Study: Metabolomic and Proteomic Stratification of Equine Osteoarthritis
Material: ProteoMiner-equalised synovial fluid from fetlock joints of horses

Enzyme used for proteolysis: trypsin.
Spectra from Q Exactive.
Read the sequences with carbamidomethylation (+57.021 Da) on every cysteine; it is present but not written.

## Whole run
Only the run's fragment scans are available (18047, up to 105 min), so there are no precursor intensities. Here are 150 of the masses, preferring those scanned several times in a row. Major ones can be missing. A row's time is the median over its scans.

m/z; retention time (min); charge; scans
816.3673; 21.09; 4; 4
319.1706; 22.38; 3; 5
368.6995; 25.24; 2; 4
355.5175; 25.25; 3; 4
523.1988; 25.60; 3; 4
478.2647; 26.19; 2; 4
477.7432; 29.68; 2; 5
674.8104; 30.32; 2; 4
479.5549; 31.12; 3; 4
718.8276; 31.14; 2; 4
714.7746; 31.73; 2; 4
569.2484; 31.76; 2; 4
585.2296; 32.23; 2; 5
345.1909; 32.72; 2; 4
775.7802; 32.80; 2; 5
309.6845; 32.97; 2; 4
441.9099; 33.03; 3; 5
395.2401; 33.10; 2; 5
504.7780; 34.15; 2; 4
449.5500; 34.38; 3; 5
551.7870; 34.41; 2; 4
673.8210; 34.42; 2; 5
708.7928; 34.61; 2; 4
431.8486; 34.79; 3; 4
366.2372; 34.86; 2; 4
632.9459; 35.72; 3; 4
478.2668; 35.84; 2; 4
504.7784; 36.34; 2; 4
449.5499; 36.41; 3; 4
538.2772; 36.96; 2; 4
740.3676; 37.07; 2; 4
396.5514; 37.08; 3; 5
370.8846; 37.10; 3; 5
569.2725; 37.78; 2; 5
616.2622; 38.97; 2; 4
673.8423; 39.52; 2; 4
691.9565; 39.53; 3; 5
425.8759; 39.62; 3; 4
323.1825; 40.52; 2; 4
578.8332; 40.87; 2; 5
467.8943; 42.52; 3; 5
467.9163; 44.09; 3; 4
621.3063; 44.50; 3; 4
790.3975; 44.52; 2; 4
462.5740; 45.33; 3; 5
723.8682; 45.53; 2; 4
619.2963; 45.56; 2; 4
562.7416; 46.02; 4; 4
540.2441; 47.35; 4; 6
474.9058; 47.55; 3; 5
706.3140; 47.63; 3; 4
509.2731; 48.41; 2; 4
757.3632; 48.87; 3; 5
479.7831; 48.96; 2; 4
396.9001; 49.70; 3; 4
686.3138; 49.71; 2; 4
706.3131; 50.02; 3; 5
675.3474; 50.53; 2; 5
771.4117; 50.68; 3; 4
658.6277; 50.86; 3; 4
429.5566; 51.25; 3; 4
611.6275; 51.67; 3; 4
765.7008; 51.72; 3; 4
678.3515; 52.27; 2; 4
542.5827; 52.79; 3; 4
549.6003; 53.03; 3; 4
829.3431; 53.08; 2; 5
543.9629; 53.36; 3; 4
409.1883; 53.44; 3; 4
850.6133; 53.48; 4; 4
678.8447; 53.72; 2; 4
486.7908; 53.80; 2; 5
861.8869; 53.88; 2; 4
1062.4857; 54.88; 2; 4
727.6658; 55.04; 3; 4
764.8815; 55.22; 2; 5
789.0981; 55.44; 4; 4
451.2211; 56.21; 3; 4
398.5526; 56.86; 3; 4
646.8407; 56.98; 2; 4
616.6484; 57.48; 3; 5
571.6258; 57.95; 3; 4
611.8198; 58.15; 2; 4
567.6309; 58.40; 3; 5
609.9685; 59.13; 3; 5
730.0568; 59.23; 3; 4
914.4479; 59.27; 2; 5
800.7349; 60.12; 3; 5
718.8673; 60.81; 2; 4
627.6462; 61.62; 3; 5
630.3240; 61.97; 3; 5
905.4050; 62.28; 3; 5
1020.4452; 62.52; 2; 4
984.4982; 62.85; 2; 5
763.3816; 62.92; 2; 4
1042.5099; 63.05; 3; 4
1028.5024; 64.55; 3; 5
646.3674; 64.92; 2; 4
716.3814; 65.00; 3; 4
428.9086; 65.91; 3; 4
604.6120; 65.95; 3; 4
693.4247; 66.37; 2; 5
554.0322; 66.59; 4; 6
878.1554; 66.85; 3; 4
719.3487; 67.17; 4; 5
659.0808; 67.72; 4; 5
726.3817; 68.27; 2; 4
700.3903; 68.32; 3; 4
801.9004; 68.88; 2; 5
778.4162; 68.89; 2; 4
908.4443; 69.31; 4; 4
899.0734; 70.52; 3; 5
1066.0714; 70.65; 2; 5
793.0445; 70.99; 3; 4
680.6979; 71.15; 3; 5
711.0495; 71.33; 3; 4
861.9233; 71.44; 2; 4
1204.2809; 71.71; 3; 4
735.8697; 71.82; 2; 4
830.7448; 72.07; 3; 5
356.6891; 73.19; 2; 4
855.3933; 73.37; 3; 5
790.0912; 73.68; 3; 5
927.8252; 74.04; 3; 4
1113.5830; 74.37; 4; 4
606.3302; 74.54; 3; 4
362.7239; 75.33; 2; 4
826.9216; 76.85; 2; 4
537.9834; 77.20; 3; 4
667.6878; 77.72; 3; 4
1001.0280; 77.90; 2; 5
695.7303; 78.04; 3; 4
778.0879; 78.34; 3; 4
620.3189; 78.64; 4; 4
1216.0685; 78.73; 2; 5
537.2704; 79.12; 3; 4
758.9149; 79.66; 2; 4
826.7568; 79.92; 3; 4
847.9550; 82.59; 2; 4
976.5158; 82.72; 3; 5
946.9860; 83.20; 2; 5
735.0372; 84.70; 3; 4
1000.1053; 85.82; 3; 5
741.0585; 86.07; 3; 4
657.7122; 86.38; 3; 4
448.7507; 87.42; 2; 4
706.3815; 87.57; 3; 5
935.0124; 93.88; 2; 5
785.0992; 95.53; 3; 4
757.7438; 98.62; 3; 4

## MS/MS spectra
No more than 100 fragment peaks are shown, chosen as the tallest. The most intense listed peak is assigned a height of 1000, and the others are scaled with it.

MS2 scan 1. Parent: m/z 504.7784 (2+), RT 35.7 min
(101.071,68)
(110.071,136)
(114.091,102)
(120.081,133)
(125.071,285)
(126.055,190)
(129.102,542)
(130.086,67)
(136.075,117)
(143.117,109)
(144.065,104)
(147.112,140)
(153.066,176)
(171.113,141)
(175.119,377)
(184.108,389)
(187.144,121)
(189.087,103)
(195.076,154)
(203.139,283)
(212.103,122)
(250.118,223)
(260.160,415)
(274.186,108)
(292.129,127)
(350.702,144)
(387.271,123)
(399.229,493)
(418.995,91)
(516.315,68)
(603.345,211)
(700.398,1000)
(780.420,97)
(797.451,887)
Match: NPPPSEVLR
ID confidence: 0.99
Not ruled out: none close
From: Paraoxonase (PON1, A0A9L0T0M3)
Assignments: y1 175.119; a2 184.108; b2-NH3 195.076; b2 212.103; b3-NH3 292.129; y6(2+) 350.702; y3 387.271; y7(2+) 399.229; y4 516.315; y5 603.345; y6 700.398; y7-NH3 780.420; y7 797.451

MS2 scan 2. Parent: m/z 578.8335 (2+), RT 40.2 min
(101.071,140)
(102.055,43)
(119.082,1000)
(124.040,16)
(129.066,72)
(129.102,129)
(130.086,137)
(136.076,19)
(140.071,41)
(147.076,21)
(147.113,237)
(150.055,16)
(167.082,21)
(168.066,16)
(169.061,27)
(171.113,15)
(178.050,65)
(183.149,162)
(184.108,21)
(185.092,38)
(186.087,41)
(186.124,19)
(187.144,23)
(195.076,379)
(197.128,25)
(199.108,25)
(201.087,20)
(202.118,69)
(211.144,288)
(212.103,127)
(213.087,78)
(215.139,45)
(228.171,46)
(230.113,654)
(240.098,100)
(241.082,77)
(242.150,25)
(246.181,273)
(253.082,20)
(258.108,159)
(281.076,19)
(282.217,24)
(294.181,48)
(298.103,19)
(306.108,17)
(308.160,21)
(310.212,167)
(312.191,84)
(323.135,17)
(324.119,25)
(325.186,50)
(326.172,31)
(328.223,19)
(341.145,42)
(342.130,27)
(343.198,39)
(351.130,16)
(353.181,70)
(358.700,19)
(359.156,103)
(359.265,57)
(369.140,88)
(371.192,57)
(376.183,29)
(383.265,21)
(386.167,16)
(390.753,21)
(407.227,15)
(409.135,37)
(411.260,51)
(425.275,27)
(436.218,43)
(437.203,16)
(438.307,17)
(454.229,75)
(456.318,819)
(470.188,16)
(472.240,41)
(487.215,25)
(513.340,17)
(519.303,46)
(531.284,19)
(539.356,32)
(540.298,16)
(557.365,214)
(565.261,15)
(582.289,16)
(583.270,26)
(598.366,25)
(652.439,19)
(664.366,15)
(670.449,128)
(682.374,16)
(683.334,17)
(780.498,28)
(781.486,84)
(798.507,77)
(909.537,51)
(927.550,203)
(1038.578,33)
Match: TQEQLTPLVK
ID confidence: 0.99
Not ruled out: none close
From: Apolipoprotein A-II (APOA2, P83704)
Assignments: immonium Q 101.071; immonium E 102.055; y1-H2O 129.102; y1-NH3 130.086; y1 147.113; TP-CO internal 171.113; PL-CO internal 183.149; LT-CO internal 187.144; LT-H2O internal 197.128; TP internal 199.108; a2 202.118; PL internal 211.144; b2-H2O 212.103; b2-NH3 213.087; LT internal 215.139; y2-H2O 228.171; b2 230.113; QE-H2O internal 240.098; QL internal 242.150; y2 246.181; QE internal 258.108; LTP-H2O internal 294.181; PLV internal 310.212; LTP internal 312.191; QLT-H2O internal 325.186; b3-H2O 341.145; b3-NH3 342.130; QLT internal 343.198; EQL-H2O internal 353.181; b3 359.156; y3 359.265; EQL internal 371.192; QEQ internal 386.167; y7-H2O(2+) 390.753; TPLV internal 411.260; LTPL internal 425.275; y4-H2O 438.307; y4 456.318; b4-NH3 470.188; EQLT internal 472.240; b4 487.215; y9-H2O(2+) 519.303; y5-H2O 539.356; y5 557.365; b5-H2O 582.289; b5-NH3 583.270; y6-H2O 652.439; y6 670.449; b6-H2O 683.334; y7-H2O 780.498; y7-NH3 781.486; y7 798.507; y8-H2O 909.537; y8 927.550; y9-NH3 1038.578

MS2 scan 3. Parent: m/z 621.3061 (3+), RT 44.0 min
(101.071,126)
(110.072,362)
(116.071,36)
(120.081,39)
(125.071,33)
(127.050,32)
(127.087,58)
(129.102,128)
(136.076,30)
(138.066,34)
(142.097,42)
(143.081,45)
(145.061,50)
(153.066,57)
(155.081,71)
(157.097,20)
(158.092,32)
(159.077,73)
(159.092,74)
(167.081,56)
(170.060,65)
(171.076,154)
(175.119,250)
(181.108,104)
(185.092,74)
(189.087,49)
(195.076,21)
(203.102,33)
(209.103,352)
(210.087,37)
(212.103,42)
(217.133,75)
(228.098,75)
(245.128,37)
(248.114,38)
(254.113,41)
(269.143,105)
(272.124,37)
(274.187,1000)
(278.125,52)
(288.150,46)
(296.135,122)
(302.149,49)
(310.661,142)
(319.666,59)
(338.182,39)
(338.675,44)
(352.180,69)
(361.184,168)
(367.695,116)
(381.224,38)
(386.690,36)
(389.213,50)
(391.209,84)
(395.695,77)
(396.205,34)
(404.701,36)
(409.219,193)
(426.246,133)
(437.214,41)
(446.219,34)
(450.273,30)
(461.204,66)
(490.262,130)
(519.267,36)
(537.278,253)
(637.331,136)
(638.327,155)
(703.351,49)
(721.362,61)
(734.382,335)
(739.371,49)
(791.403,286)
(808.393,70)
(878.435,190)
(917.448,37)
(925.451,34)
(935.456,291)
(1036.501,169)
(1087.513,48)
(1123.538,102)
Match: HASLQTTSTGSGPFTDVR
ID confidence: 0.99
Not ruled out: none close
From: Fibronectin (FN1, Q28377)
Assignments: immonium Q 101.071; immonium H 110.072; immonium F 120.081; GS-H2O internal 127.050; GP-CO internal 127.087; GS internal 145.061; GP internal 155.081; y1-NH3 158.092; AS internal 159.077; TS-H2O internal 171.076; y1 175.119; a2 181.108; TT-H2O internal 185.092; TS internal 189.087; TT internal 203.102; b2 209.103; PF-CO internal 217.133; PF internal 245.128; b5(2+) 269.143; y2 274.187; b3-H2O 278.125; b3 296.135; GPF internal 302.149; b6-H2O(2+) 310.661; b6(2+) 319.666; b7-H2O(2+) 361.184; y6(2+) 367.695; a4 381.224; y3 389.213; b4-H2O 391.209; y7(2+) 396.205; b8-H2O(2+) 404.701; b4 409.219; PFTD internal 461.204; y4 490.262; b5-H2O 519.267; b5 537.278; y5 637.331; b6 638.327; b7-H2O 721.362; y6 734.382; b7 739.371; y7 791.403; b8-H2O 808.393; y8 878.435; y9-H2O 917.448; y9 935.456; y10 1036.501; y11 1123.538

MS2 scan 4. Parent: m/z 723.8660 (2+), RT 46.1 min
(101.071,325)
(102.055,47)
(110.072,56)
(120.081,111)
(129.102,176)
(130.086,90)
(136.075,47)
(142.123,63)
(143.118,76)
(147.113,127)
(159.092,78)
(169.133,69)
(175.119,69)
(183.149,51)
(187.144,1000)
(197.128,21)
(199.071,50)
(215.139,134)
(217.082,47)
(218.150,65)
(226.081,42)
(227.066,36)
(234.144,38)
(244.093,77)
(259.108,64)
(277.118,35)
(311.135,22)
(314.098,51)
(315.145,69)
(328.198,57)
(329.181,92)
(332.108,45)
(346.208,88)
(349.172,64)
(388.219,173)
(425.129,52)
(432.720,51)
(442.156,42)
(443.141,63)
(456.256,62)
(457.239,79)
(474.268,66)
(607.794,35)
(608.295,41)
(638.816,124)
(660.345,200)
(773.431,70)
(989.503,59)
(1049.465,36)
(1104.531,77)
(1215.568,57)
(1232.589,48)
Match: TIQDSEIWQQAK
ID confidence: 0.99
Not ruled out: none close
From: BPI fold containing family A member 2 (BPIFA2, F7DU87)
Assignments: immonium Q 101.071; immonium E 102.055; y1-H2O 129.102; y1-NH3 130.086; y1 147.113; immonium W 159.092; a2 187.144; b2-H2O 197.128; SE-H2O internal 199.071; b2 215.139; SE internal 217.082; y2 218.150; QD internal 244.093; DSE-H2O internal 314.098; WQ internal 315.145; y3-H2O 328.198; y3-NH3 329.181; DSE internal 332.108; y3 346.208; y4-H2O 456.256; y4-NH3 457.239; y4 474.268; y10-H2O(2+) 607.794; y10-H2O(2+)+i 608.295; y5 660.345; y6 773.431; y8 989.503; y9 1104.531; y10-NH3 1215.568; y10 1232.589

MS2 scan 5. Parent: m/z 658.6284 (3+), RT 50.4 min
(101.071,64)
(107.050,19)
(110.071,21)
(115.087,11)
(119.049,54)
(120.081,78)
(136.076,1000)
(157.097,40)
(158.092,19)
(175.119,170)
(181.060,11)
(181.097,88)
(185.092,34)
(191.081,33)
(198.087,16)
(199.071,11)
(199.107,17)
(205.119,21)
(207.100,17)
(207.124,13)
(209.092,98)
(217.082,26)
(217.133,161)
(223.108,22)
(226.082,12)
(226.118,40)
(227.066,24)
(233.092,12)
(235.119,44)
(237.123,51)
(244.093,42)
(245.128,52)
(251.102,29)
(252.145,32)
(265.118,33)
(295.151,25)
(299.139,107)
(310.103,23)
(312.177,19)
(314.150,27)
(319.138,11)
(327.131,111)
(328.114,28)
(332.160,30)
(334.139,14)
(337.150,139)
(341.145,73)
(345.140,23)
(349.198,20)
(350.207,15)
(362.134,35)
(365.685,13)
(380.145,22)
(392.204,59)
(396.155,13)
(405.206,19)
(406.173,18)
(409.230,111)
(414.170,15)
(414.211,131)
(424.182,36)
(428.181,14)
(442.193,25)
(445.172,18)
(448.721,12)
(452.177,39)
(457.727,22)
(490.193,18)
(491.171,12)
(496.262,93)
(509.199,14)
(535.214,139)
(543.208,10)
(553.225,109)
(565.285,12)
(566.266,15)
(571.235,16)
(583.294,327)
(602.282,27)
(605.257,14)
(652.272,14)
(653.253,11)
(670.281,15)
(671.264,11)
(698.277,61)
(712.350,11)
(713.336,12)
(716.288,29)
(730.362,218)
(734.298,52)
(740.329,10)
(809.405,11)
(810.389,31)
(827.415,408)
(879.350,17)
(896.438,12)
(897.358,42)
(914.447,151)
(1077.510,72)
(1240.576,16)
Match: EPQDTYYYSPFSSPHR
ID confidence: 0.99
Not ruled out: none close
From: Clusterin (CLU, Q29482)
Assignments: immonium Q 101.071; immonium H 110.071; immonium F 120.081; immonium Y 136.076; SP-CO internal 157.097; y1-NH3 158.092; y1 175.119; SP internal 185.092; DT-H2O internal 199.071; a2 199.107; y3(2+) 205.119; PH-CO internal 207.124; b2-H2O 209.092; DT internal 217.082; PF-CO internal 217.133; YS-CO internal 223.108; PQ internal 226.118; YS-H2O internal 233.092; PH internal 235.119; TY-CO internal 237.123; QD internal 244.093; PF internal 245.128; YS internal 251.102; TY internal 265.118; y2-NH3 295.151; YY-CO internal 299.139; y2 312.177; SPF-H2O internal 314.150; YY internal 327.131; SPF internal 332.160; b3-H2O 337.150; PQD internal 341.145; QDT internal 345.140; DTY-H2O internal 362.134; y6(2+) 365.685; DTY internal 380.145; y3-NH3 392.204; y7-H2O(2+) 405.206; y3 409.230; y7(2+) 414.211; TYY internal 428.181; PQDT internal 442.193; y8-H2O(2+) 448.721; b4-H2O 452.177; y8(2+) 457.727; YYY internal 490.193; y4 496.262; DTYY internal 543.208; b5-H2O 553.225; y5-H2O 565.285; y5-NH3 566.266; b5 571.235; y5 583.294; PQDTY internal 605.257; y6-H2O 712.350; y6-NH3 713.336; b6-H2O 716.288; y6 730.362; b6 734.298; y7-H2O 809.405; y7-NH3 810.389; y7 827.415; b7-H2O 879.350; y8-H2O 896.438; b7 897.358; y8 914.447; y9 1077.510; y10 1240.576

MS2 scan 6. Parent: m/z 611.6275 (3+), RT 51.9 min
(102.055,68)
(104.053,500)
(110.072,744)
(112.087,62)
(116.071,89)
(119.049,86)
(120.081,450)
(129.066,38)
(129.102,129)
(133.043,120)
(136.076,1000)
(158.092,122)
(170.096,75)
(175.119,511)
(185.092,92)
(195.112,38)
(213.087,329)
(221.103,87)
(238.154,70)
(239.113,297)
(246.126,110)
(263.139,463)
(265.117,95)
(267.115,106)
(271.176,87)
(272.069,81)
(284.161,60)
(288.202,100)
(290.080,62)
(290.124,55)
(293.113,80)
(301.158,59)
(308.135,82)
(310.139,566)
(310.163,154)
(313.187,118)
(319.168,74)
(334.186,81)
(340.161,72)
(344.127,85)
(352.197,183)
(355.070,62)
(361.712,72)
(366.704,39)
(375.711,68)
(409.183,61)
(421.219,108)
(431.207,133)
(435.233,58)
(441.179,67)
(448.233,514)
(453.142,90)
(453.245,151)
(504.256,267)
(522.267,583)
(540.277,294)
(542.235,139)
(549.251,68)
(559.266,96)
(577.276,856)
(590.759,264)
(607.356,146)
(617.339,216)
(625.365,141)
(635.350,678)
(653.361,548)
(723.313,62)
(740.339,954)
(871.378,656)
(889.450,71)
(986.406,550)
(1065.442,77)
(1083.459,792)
Match: LTHTSLPPDMYECLR
ID confidence: 0.99
Not ruled out: none close
From: Lumican (LUM, A0A9L0T021)
Assignments: immonium E 102.055; immonium M 104.053; immonium H 110.072; immonium R-NH3 112.087; immonium C(cam) 133.043; immonium Y 136.076; y1-NH3 158.092; y1 175.119; PD-CO internal 185.092; PP internal 195.112; PD internal 213.087; TH-H2O internal 221.103; TH internal 239.113; YE-CO internal 265.117; y2-NH3 271.176; EC-H2O internal 272.069; y2 288.202; EC internal 290.080; YE internal 293.113; PPD internal 310.139; b3-H2O 334.186; THT internal 340.161; PDM internal 344.127; b3 352.197; b7-H2O(2+) 366.704; b7(2+) 375.711; y3-NH3 431.207; b4-H2O 435.233; PPDM internal 441.179; y3 448.233; YEC internal 453.142; b4 453.245; b5-H2O 522.267; b5 540.277; y8(2+) 542.235; y4-H2O 559.266; y4 577.276; y9(2+) 590.759; a6 625.365; b6-H2O 635.350; b6 653.361; y5-NH3 723.313; y5 740.339; y6 871.378; y7 986.406; y8-H2O 1065.442; y8 1083.459

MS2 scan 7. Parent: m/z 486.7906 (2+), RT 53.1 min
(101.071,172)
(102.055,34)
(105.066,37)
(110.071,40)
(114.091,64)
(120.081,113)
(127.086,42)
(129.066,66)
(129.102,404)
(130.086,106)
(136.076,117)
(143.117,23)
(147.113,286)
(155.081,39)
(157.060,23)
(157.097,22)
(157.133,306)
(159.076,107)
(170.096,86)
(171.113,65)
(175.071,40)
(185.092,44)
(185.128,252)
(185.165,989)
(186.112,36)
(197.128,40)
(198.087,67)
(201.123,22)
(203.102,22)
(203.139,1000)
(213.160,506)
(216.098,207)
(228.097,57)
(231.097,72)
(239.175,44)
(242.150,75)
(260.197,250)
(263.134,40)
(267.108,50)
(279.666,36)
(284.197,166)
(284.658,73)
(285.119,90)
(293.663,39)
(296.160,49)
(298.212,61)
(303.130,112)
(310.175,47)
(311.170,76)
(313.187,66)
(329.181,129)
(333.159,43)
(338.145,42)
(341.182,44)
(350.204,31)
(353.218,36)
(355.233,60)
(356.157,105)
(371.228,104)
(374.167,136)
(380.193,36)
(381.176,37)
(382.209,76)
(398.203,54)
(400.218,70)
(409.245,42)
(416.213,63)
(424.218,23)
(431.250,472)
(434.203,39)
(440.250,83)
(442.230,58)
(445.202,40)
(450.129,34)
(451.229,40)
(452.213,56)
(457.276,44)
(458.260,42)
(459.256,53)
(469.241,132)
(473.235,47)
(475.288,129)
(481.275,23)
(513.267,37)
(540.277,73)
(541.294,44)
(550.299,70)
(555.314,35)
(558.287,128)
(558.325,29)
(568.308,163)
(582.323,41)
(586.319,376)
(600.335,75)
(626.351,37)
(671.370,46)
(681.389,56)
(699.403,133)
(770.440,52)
Match: LVASSQLALA
ID confidence: 0.99
Not ruled out: none close
From: Albumin (ALB, P35747)
Assignments: immonium Q 101.071; y2-H2O 185.128; a2 185.165; y2 203.139; b2 213.160; b3 284.197; SSQ-H2O internal 285.119; LAL internal 298.212; SSQ internal 303.130; SQL-H2O internal 311.170; QLA internal 313.187; SQL internal 329.181; b4-H2O 353.218; b4 371.228; ASSQ internal 374.167; SQLA internal 400.218; SSQL internal 416.213; b5-H2O 440.250; b5 458.260; a6 558.325; b6-H2O 568.308; b6 586.319; y7-H2O 671.370; b7-H2O 681.389; b7 699.403; b8 770.440

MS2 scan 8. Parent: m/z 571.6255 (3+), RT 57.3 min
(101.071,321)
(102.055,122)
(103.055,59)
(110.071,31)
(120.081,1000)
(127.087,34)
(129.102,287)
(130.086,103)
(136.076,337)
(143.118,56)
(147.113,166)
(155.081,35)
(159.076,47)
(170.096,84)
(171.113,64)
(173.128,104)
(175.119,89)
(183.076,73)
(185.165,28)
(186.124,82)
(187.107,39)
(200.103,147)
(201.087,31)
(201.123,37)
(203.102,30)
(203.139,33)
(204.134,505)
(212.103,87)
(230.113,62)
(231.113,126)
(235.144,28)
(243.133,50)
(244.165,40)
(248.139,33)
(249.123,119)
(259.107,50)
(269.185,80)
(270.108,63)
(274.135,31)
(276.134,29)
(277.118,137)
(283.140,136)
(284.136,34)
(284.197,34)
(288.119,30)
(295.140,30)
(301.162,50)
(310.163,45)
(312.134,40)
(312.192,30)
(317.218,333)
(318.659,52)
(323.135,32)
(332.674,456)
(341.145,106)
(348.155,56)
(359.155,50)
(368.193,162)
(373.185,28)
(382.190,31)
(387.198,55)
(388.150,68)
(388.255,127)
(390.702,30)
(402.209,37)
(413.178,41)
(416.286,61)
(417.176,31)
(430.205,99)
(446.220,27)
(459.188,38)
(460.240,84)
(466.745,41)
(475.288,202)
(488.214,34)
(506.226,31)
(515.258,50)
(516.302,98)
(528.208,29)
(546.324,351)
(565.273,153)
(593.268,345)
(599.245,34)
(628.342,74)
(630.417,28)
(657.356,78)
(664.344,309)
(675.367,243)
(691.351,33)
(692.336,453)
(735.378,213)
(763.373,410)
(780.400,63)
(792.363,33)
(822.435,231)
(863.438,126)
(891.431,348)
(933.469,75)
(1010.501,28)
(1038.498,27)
Match: SGREYVAQFEASALGK
ID confidence: 0.99
Not ruled out: none close
From: Apolipoprotein A-I (APOA1, A0A9L0RR06)
Assignments: immonium Q 101.071; immonium E 102.055; immonium F 120.081; y1-H2O 129.102; y1-NH3 130.086; immonium Y 136.076; VA-CO internal 143.118; y1 147.113; AS internal 159.076; VA internal 171.113; EA-H2O internal 183.076; y2-H2O 186.124; y2-NH3 187.107; AQ internal 200.103; EA internal 201.087; y2 204.134; ASA-H2O internal 212.103; ASA internal 230.113; QF-CO internal 248.139; FE-CO internal 249.123; FE-H2O internal 259.107; EAS-H2O internal 270.108; QF internal 276.134; FE internal 277.118; b3-NH3 284.136; EAS internal 288.119; b3 301.162; y3 317.218; FEA internal 348.155; EASA internal 359.155; b7-H2O(2+) 373.185; b7(2+) 382.190; y4 388.255; a4 402.209; b4-NH3 413.178; b4 430.205; b8(2+) 446.220; y9-H2O(2+) 466.745; y5 475.288; y6 546.324; a5 565.273; b5 593.268; y7-H2O 657.356; a6 664.344; y7 675.367; b6 692.336; a7 735.378; b7 763.373; y8 822.435; a8 863.438; b8 891.431; y9-NH3 933.469; a9 1010.501; b9 1038.498

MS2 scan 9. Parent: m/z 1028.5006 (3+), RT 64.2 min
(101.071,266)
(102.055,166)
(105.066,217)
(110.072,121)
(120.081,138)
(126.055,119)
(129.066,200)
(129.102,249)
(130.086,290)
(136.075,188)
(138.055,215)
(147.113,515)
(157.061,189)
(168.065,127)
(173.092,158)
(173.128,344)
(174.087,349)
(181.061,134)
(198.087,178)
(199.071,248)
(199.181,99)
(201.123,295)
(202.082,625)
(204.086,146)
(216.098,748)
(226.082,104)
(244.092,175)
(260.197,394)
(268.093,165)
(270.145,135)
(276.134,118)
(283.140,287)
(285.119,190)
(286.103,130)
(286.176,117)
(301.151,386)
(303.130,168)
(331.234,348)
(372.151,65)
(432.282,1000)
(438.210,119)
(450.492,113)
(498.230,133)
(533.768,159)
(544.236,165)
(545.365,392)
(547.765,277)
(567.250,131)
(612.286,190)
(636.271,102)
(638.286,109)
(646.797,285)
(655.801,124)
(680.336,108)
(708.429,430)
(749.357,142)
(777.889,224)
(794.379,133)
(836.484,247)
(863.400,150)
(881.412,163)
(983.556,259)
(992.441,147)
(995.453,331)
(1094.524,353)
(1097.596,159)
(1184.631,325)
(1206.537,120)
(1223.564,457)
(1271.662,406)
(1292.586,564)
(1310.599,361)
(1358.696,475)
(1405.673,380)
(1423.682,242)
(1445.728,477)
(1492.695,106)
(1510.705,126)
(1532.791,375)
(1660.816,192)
Match: NSVNELSHNVESISQSSSSNFQYITALK
ID confidence: 0.99
Not ruled out: none close
From: Fibrinogen beta chain (FGB, F6PH38)
Assignments: immonium Q 101.071; immonium E 102.055; immonium H 110.072; immonium F 120.081; y1-H2O 129.102; y1-NH3 130.086; immonium Y 136.075; y1 147.113; TA internal 173.092; LS-CO internal 173.128; a2 174.087; SQ-H2O internal 198.087; LS internal 201.123; b2 202.082; SQ internal 216.098; NE-H2O internal 226.082; NE internal 244.092; y2 260.197; FQ internal 276.134; b3-H2O 283.140; SQS-H2O internal 285.119; ITA internal 286.176; b3 301.151; SQS internal 303.130; y3 331.234; y4 432.282; SHNV internal 438.210; b9(2+) 498.230; b5 544.236; y5 545.365; b10(2+) 547.765; b11(2+) 612.286; b12-H2O(2+) 646.797; b12(2+) 655.801; y6 708.429; y7 836.484; b16(2+) 863.400; b8 881.412; y8 983.556; b9 995.453; b10 1094.524; y9 1097.596; y10 1184.631; b11-NH3 1206.537; b11 1223.564; y11 1271.662; b12-H2O 1292.586; b12 1310.599; y12 1358.696; b13-H2O 1405.673; b13 1423.682; y13 1445.728; b14-H2O 1492.695; b14 1510.705; y15 1660.816

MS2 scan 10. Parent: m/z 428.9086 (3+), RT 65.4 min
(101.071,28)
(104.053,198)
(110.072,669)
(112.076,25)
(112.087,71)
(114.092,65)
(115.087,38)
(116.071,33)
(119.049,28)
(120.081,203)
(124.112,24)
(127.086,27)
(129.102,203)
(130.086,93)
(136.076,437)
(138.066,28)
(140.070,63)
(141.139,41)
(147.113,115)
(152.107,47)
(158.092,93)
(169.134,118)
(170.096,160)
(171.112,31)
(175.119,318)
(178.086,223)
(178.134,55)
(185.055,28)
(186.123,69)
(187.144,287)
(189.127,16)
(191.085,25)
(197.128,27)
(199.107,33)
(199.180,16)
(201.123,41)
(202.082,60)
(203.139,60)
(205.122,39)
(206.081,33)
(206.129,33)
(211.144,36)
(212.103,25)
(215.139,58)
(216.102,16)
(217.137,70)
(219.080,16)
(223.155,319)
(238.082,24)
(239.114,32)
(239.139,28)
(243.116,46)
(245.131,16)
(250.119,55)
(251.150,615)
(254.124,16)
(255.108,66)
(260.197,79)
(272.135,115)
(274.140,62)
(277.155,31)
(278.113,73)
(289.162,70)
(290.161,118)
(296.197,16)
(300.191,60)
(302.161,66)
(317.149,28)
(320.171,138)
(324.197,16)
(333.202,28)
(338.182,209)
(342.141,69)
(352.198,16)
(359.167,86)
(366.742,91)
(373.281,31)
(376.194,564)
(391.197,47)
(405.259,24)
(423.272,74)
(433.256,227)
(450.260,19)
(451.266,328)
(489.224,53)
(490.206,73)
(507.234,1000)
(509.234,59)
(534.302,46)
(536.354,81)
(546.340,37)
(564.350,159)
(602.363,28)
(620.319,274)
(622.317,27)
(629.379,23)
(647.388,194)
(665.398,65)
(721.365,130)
Match: HLSLLTIMSNR
ID confidence: 0.99
Not ruled out: none close
From: Vitamin D-binding protein (GC, F6T0P6)
Assignments: immonium M 104.053; immonium H 110.072; immonium R-NH3 112.087; y1-NH3 158.092; y1 175.119; LT-CO internal 187.144; MS-CO internal 191.085; LT-H2O internal 197.128; LS internal 201.123; SN internal 202.082; LT internal 215.139; IM-CO internal 217.137; MS internal 219.080; a2 223.155; IM internal 245.131; b2 251.150; y4(2+) 254.124; y2-NH3 272.135; y2 289.162; b3-H2O 320.171; b6-H2O(2+) 324.197; b6(2+) 333.202; b3 338.182; y3-NH3 359.167; y3 376.194; a4 423.272; b4-H2O 433.256; b4 451.266; y4-H2O 489.224; y4-NH3 490.206; y4 507.234; a5 536.354; b5-H2O 546.340; b5 564.350; y5 620.319; b6-H2O 647.388; b6 665.398; y6 721.365

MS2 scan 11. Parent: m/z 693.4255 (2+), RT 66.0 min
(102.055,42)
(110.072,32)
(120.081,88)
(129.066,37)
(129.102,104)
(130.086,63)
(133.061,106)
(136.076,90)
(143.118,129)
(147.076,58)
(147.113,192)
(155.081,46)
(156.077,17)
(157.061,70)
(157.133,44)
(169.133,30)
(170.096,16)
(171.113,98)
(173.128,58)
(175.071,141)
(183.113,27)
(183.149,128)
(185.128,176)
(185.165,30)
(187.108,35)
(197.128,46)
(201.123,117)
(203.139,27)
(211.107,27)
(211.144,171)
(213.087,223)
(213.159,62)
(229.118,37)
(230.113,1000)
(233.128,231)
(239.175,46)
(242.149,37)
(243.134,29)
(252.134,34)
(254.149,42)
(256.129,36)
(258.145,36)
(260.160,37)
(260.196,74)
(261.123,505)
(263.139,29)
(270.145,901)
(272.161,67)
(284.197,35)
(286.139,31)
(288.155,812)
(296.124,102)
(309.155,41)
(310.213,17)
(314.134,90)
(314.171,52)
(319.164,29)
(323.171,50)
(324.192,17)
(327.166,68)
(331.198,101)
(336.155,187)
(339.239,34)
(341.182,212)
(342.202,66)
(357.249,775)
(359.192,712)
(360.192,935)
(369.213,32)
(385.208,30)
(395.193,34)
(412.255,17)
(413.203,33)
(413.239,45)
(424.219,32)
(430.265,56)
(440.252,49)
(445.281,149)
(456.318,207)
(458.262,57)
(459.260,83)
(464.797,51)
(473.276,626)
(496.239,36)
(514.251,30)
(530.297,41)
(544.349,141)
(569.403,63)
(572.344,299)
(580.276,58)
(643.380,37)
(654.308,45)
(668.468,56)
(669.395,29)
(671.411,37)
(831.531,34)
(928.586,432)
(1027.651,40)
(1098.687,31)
Match: SSLAVPYVIVPLK
ID confidence: 0.99
Not ruled out: none close
From: Complement C3 (C3, A0A9L0RG95)
Assignments: y1-H2O 129.102; y1-NH3 130.086; immonium Y 136.076; a2 147.076; y1 147.113; b2-H2O 157.061; b2 175.071; SLA-H2O internal 254.149; a3 260.160; y2 260.196; b3-H2O 270.145; SLA internal 272.161; LAV internal 284.197; b3 288.155; IVP internal 310.213; a4 331.198; y3-H2O 339.239; b4-H2O 341.182; y3 357.249; b4 359.192; VPY internal 360.192; a5 430.265; b5-H2O 440.252; y4 456.318; b5 458.262; VPYV internal 459.260; y8(2+) 464.797; PYVI internal 473.276; y5 569.403; PYVIV internal 572.344; y6 668.468; PYVIVP internal 669.395; y7 831.531; y8 928.586; y9 1027.651; y10 1098.687

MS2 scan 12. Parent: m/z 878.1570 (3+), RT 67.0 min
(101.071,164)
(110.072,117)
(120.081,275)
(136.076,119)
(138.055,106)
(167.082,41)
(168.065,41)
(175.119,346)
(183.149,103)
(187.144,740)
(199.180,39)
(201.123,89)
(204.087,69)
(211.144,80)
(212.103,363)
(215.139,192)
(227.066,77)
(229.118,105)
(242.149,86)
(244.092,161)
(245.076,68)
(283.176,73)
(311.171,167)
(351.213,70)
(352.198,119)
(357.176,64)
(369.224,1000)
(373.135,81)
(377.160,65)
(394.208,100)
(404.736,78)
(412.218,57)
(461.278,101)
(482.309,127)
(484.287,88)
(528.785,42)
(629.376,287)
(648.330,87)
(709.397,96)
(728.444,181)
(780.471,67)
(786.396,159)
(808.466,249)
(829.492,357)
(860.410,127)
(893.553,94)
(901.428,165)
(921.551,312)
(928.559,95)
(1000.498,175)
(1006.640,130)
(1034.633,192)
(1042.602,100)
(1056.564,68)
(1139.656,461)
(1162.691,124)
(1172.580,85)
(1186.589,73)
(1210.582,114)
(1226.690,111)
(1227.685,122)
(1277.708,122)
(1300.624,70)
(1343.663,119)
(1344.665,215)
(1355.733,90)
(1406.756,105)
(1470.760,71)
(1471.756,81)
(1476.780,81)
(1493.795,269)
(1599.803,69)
Match: VEVRPQVLIQDESPNVTVFIPPR
ID confidence: 0.99
Not ruled out: none close
From: Ig mu chain C region (IGHM, A0A3Q2H908)
Assignments: immonium Q 101.071; immonium F 120.081; y1 175.119; IP-CO internal 183.149; a2 201.123; IP internal 211.144; PN internal 212.103; DE-H2O internal 227.066; b2 229.118; IQ internal 242.149; QD internal 244.092; DE internal 245.076; PNV internal 311.171; y3-H2O 351.213; y3-NH3 352.198; IQD internal 357.176; y3 369.224; QDE internal 373.135; b7(2+) 404.736; PNVT internal 412.218; b8(2+) 461.278; y4 482.309; b4 484.287; y5 629.376; b6 709.397; y6 728.444; a7 780.471; b7 808.466; y7 829.492; a8 893.553; b8 921.551; y8 928.559; a9 1006.640; b9 1034.633; y9 1042.602; y10 1139.656; b10 1162.691; y11 1226.690; y11+i 1227.685; b11 1277.708; y12 1355.733; b12 1406.756; y13 1470.760; y13+i 1471.756; b13-NH3 1476.780; b13 1493.795

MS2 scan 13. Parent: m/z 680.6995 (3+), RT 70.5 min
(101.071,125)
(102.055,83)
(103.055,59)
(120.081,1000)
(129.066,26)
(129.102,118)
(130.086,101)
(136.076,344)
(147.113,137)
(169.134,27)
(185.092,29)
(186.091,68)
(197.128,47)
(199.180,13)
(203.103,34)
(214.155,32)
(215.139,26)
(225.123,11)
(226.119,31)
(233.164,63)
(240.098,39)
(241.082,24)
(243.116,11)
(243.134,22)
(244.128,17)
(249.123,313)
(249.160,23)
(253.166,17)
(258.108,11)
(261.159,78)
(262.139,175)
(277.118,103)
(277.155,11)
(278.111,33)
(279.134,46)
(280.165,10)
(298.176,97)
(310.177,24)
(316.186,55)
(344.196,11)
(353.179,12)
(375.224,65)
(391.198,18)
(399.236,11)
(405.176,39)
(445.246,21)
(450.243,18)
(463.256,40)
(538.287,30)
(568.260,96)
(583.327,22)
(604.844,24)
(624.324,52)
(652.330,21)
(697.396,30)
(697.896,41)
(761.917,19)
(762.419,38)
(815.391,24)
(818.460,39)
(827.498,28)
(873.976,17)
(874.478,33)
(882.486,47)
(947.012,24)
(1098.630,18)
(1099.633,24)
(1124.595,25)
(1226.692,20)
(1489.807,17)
Match: FEQLELRPVLYNYLDK
ID confidence: 0.99
Not ruled out: none close
From: C4a anaphylatoxin (LOC100059239, A0A9L0R7H5)
Assignments: immonium Q 101.071; immonium E 102.055; immonium F 120.081; y1-H2O 129.102; y1-NH3 130.086; immonium Y 136.076; y1 147.113; PV-CO internal 169.134; PV internal 197.128; LE-CO internal 215.139; LE-H2O internal 225.123; EQ-H2O internal 240.098; LE internal 243.134; y2-H2O 244.128; a2 249.123; LY-CO internal 249.160; EQ internal 258.108; y2 262.139; b2 277.118; LY internal 277.155; YN internal 278.111; y3 375.224; LYN internal 391.198; ELR internal 399.236; b3 405.176; y4 538.287; y5 652.330; y11(2+) 697.396; y11(2+)+i 697.896; y12(2+) 761.917; y6 815.391; y13(2+) 818.460; y14-NH3(2+) 873.976; y14-NH3(2+)+i 874.478; y14(2+) 882.486; y15(2+) 947.012; y9 1124.595

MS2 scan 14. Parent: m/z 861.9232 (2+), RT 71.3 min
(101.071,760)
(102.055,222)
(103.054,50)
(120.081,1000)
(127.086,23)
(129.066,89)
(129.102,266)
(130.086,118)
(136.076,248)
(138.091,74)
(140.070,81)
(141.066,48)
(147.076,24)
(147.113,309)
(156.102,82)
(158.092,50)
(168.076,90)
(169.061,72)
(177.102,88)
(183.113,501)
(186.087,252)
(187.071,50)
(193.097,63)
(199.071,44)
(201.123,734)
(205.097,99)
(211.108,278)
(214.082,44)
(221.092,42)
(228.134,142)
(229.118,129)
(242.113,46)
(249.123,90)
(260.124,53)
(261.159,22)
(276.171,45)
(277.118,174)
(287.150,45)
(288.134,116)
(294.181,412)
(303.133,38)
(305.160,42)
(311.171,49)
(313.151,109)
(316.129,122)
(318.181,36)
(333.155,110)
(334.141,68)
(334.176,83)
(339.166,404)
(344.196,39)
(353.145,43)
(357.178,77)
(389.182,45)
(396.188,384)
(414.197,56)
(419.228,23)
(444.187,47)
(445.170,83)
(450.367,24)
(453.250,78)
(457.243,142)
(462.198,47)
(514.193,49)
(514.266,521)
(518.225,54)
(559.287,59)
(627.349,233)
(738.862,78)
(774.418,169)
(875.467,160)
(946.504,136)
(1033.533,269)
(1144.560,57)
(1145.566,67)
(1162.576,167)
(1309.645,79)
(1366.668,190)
Match: EVQGFESATFLGYFK
ID confidence: 0.99
Not ruled out: none close
From: Gelsolin (GSN, Q28372)
Assignments: immonium Q 101.071; a1 102.055; immonium F 120.081; y1-H2O 129.102; y1-NH3 130.086; immonium Y 136.076; y1 147.113; QG-CO internal 158.092; GF-CO internal 177.102; QG internal 186.087; GY-CO internal 193.097; a2 201.123; GF internal 205.097; b2-H2O 211.108; GY internal 221.092; VQ internal 228.134; b2 229.118; SAT-H2O internal 242.113; TF internal 249.123; SAT internal 260.124; FL internal 261.159; y2-H2O 276.171; FE internal 277.118; y2 294.181; GFE-H2O internal 316.129; FLG internal 318.181; QGF internal 333.155; GFE internal 334.141; LGY internal 334.176; b3-H2O 339.166; b3 357.178; b4-H2O 396.188; b4 414.197; TFLG internal 419.228; y3 457.243; QGFE internal 462.198; y4 514.266; y5 627.349; y13-H2O(2+) 738.862; y6 774.418; y7 875.467; y8 946.504; y9 1033.533; y10-H2O 1144.560; y10-H2O+i 1145.566; y10 1162.576; y11 1309.645; y12 1366.668

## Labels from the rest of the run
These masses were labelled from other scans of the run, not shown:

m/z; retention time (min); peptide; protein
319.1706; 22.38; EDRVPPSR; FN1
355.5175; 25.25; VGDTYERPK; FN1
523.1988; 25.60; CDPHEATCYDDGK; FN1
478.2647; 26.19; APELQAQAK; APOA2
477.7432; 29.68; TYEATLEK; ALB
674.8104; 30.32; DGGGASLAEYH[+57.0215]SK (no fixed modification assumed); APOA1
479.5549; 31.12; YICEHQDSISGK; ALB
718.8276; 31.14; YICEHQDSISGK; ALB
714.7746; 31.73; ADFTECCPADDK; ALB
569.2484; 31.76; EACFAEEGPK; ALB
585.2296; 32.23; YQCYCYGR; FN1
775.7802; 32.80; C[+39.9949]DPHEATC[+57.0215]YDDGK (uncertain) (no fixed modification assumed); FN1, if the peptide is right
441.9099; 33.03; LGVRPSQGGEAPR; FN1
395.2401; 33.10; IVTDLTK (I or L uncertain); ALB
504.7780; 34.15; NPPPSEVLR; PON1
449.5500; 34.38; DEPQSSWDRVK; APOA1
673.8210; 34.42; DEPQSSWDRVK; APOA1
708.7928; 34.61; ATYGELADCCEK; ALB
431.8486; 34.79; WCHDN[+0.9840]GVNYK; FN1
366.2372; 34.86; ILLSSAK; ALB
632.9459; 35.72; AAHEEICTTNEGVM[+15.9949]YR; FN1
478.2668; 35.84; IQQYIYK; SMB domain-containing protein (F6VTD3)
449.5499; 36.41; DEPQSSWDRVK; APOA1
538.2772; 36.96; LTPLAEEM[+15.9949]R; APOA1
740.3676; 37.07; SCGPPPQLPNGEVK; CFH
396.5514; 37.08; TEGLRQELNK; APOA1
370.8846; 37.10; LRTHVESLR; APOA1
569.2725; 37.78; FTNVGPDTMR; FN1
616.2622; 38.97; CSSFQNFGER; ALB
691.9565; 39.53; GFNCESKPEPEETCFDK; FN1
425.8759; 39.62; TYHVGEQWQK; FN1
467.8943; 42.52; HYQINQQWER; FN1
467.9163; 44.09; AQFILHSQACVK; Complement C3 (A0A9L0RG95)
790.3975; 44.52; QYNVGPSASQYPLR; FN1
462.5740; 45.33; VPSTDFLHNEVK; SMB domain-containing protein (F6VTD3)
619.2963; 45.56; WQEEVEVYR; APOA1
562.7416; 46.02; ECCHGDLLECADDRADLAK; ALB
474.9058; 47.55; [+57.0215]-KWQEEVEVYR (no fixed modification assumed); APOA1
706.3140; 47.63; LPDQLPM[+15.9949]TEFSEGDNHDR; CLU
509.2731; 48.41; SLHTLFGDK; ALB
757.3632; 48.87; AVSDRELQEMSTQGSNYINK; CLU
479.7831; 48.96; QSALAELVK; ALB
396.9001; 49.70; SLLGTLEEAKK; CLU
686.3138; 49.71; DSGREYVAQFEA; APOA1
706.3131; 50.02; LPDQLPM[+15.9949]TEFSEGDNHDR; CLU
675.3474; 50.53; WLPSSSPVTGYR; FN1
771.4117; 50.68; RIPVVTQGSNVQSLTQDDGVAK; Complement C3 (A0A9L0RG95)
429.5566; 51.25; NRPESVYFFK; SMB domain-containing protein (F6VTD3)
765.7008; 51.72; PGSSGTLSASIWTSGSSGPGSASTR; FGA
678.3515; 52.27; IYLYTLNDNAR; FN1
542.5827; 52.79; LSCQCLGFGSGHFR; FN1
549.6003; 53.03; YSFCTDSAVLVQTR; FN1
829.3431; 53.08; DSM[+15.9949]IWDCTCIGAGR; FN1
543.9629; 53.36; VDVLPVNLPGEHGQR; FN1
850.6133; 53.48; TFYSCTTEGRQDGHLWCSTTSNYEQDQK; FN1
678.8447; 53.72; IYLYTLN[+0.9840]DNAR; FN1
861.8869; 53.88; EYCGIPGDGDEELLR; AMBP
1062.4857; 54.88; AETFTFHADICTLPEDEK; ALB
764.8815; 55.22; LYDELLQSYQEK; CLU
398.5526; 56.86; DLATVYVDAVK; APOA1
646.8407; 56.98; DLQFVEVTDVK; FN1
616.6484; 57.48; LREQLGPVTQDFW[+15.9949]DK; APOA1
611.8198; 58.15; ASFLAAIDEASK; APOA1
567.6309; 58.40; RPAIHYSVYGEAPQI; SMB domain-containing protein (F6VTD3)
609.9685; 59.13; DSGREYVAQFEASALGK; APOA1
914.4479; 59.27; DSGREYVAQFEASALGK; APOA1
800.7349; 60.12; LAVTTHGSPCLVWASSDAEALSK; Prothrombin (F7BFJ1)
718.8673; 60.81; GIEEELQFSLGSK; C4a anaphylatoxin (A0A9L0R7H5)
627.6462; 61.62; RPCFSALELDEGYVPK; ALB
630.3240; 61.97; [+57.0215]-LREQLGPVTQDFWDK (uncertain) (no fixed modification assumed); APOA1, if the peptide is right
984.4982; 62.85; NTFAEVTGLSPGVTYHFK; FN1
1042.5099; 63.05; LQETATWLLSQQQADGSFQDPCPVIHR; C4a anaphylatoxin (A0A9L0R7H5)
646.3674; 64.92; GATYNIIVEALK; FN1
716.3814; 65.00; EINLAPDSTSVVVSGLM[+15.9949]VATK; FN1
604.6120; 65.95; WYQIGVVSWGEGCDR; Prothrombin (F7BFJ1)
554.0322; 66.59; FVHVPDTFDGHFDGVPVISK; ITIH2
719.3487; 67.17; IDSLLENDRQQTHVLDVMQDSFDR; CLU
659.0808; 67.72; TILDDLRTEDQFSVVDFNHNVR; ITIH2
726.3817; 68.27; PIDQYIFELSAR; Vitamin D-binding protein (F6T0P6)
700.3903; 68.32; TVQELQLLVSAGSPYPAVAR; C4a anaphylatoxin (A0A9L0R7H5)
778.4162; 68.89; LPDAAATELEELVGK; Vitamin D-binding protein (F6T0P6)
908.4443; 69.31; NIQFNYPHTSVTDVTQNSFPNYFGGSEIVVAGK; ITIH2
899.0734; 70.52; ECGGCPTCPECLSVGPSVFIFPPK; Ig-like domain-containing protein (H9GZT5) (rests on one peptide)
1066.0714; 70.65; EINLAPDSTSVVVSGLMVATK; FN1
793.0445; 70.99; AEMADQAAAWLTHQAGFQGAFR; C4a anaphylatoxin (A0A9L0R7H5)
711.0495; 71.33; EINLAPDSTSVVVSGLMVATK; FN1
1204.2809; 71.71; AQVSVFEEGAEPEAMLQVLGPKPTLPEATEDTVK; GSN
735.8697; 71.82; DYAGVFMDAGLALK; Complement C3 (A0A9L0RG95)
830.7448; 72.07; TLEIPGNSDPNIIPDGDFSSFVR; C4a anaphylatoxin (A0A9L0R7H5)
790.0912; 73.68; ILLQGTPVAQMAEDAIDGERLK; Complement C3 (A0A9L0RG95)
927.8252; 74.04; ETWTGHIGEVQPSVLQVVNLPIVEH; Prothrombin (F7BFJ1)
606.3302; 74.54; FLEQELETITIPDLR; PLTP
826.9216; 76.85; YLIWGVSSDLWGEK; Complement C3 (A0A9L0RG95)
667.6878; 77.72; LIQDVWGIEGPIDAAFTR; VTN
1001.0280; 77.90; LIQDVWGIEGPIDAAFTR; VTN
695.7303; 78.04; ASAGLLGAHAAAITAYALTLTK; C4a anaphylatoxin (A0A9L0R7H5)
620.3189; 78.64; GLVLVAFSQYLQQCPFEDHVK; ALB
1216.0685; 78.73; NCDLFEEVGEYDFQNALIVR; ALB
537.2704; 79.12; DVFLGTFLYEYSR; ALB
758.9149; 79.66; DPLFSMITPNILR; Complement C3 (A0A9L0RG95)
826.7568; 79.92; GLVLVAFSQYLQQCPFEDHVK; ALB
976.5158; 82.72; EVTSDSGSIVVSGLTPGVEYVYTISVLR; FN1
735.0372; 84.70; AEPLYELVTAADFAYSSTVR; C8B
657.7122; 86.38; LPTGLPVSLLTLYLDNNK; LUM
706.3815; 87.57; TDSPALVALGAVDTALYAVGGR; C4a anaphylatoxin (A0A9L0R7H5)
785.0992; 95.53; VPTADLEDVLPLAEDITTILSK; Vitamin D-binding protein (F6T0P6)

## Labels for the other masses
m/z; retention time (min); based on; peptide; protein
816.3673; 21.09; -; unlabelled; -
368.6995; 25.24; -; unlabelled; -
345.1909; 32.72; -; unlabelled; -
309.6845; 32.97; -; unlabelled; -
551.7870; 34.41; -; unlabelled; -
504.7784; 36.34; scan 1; NPPPSEVLR; PON1
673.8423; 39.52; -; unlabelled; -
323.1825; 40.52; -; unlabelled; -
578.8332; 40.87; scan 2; TQEQLTPLVK; APOA2
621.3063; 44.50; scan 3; HASLQTTSTGSGPFTDVR; FN1
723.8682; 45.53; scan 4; TIQDSEIWQQAK; BPIFA2
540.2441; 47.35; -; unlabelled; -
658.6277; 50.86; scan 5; EPQDTYYYSPFSSPHR; CLU
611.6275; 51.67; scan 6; LTHTSLPPDMYECLR; LUM
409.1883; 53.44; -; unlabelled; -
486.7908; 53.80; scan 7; LVASSQLALA; ALB
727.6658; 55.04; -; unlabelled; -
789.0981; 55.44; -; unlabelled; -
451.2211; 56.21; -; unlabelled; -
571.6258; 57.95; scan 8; SGREYVAQFEASALGK; APOA1
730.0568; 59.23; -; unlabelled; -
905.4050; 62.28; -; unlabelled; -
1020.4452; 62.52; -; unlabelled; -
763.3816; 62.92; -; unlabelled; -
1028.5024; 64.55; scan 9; NSVNELSHNVESISQSSSSNFQYITALK; FGB
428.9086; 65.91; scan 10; HLSLLTIMSNR; Vitamin D-binding protein (F6T0P6)
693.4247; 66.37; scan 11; SSLAVPYVIVPLK; Complement C3 (A0A9L0RG95)
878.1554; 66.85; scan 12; VEVRPQVLIQDESPNVTVFIPPR; IGHM
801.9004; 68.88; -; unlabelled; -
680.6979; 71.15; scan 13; FEQLELRPVLYNYLDK; C4a anaphylatoxin (A0A9L0R7H5)
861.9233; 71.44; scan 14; EVQGFESATFLGYFK; GSN
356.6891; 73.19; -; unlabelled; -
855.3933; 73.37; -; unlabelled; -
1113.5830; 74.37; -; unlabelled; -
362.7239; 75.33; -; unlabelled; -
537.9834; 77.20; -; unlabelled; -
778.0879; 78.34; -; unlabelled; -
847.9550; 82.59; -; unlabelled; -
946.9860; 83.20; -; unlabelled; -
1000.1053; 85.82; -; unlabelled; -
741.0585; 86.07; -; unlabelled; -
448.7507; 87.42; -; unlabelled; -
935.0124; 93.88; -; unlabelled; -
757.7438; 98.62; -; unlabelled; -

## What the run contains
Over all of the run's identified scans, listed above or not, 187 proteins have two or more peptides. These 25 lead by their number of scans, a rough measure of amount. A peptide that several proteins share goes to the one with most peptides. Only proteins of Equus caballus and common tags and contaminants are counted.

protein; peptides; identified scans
Apolipoprotein A-I (APOA1, A0A9L0RR06); 71; 880
Fibronectin (FN1, Q28377); 148; 783
Albumin (ALB, P35747); 70; 442
Clusterin (CLU, Q29482); 36; 281
Complement C3 (C3, A0A9L0RG95); 119; 278
C4a anaphylatoxin (LOC100059239, A0A9L0R7H5); 83; 193
Prothrombin (F2, F7BFJ1); 42; 150
Complement factor H (CFH, F7E3H8); 53; 111
Apolipoprotein B (APOB, A0A3Q2HRX3); 86; 100
Apolipoprotein A-IV (APOA4, A0A5F5PEE6); 38; 94
Fibrinogen alpha chain (FGA, A0A3Q2HTG2); 39; 86
Inter-alpha-trypsin inhibitor heavy chain 2 (ITIH2, F7DAF6); 30; 84
Alpha-2-macroglobulin (A2M, F6QAD8); 45; 80
Gelsolin (GSN, Q28372); 28; 77
Ceruloplasmin (CP, F6PQ46); 36; 75
Apolipoprotein A-I (APOA1, A0A3Q2KK07); 4; 70
Plasminogen (PLG, A0A9L0SQ87); 44; 69
Complement C5 (C5, A0A9L0RMF3); 47; 68
SMB domain-containing protein (F6VTD3); 21; 65
Complement component 4 binding protein alpha (C4BPA, A0A3Q2HVB6); 32; 64
Inter-alpha-trypsin inhibitor heavy chain H1 (ITIH1, A0A9L0S1S1); 28; 58
Actin, cytoplasmic 1 (ACTB, P60708); 23; 57
Alpha-2-macroglobulin (A2M, F6RI47); 39; 55
Vitamin D-binding protein (GC, F6T0P6); 24; 55
Phospholipid transfer protein (PLTP, F7CR03); 19; 53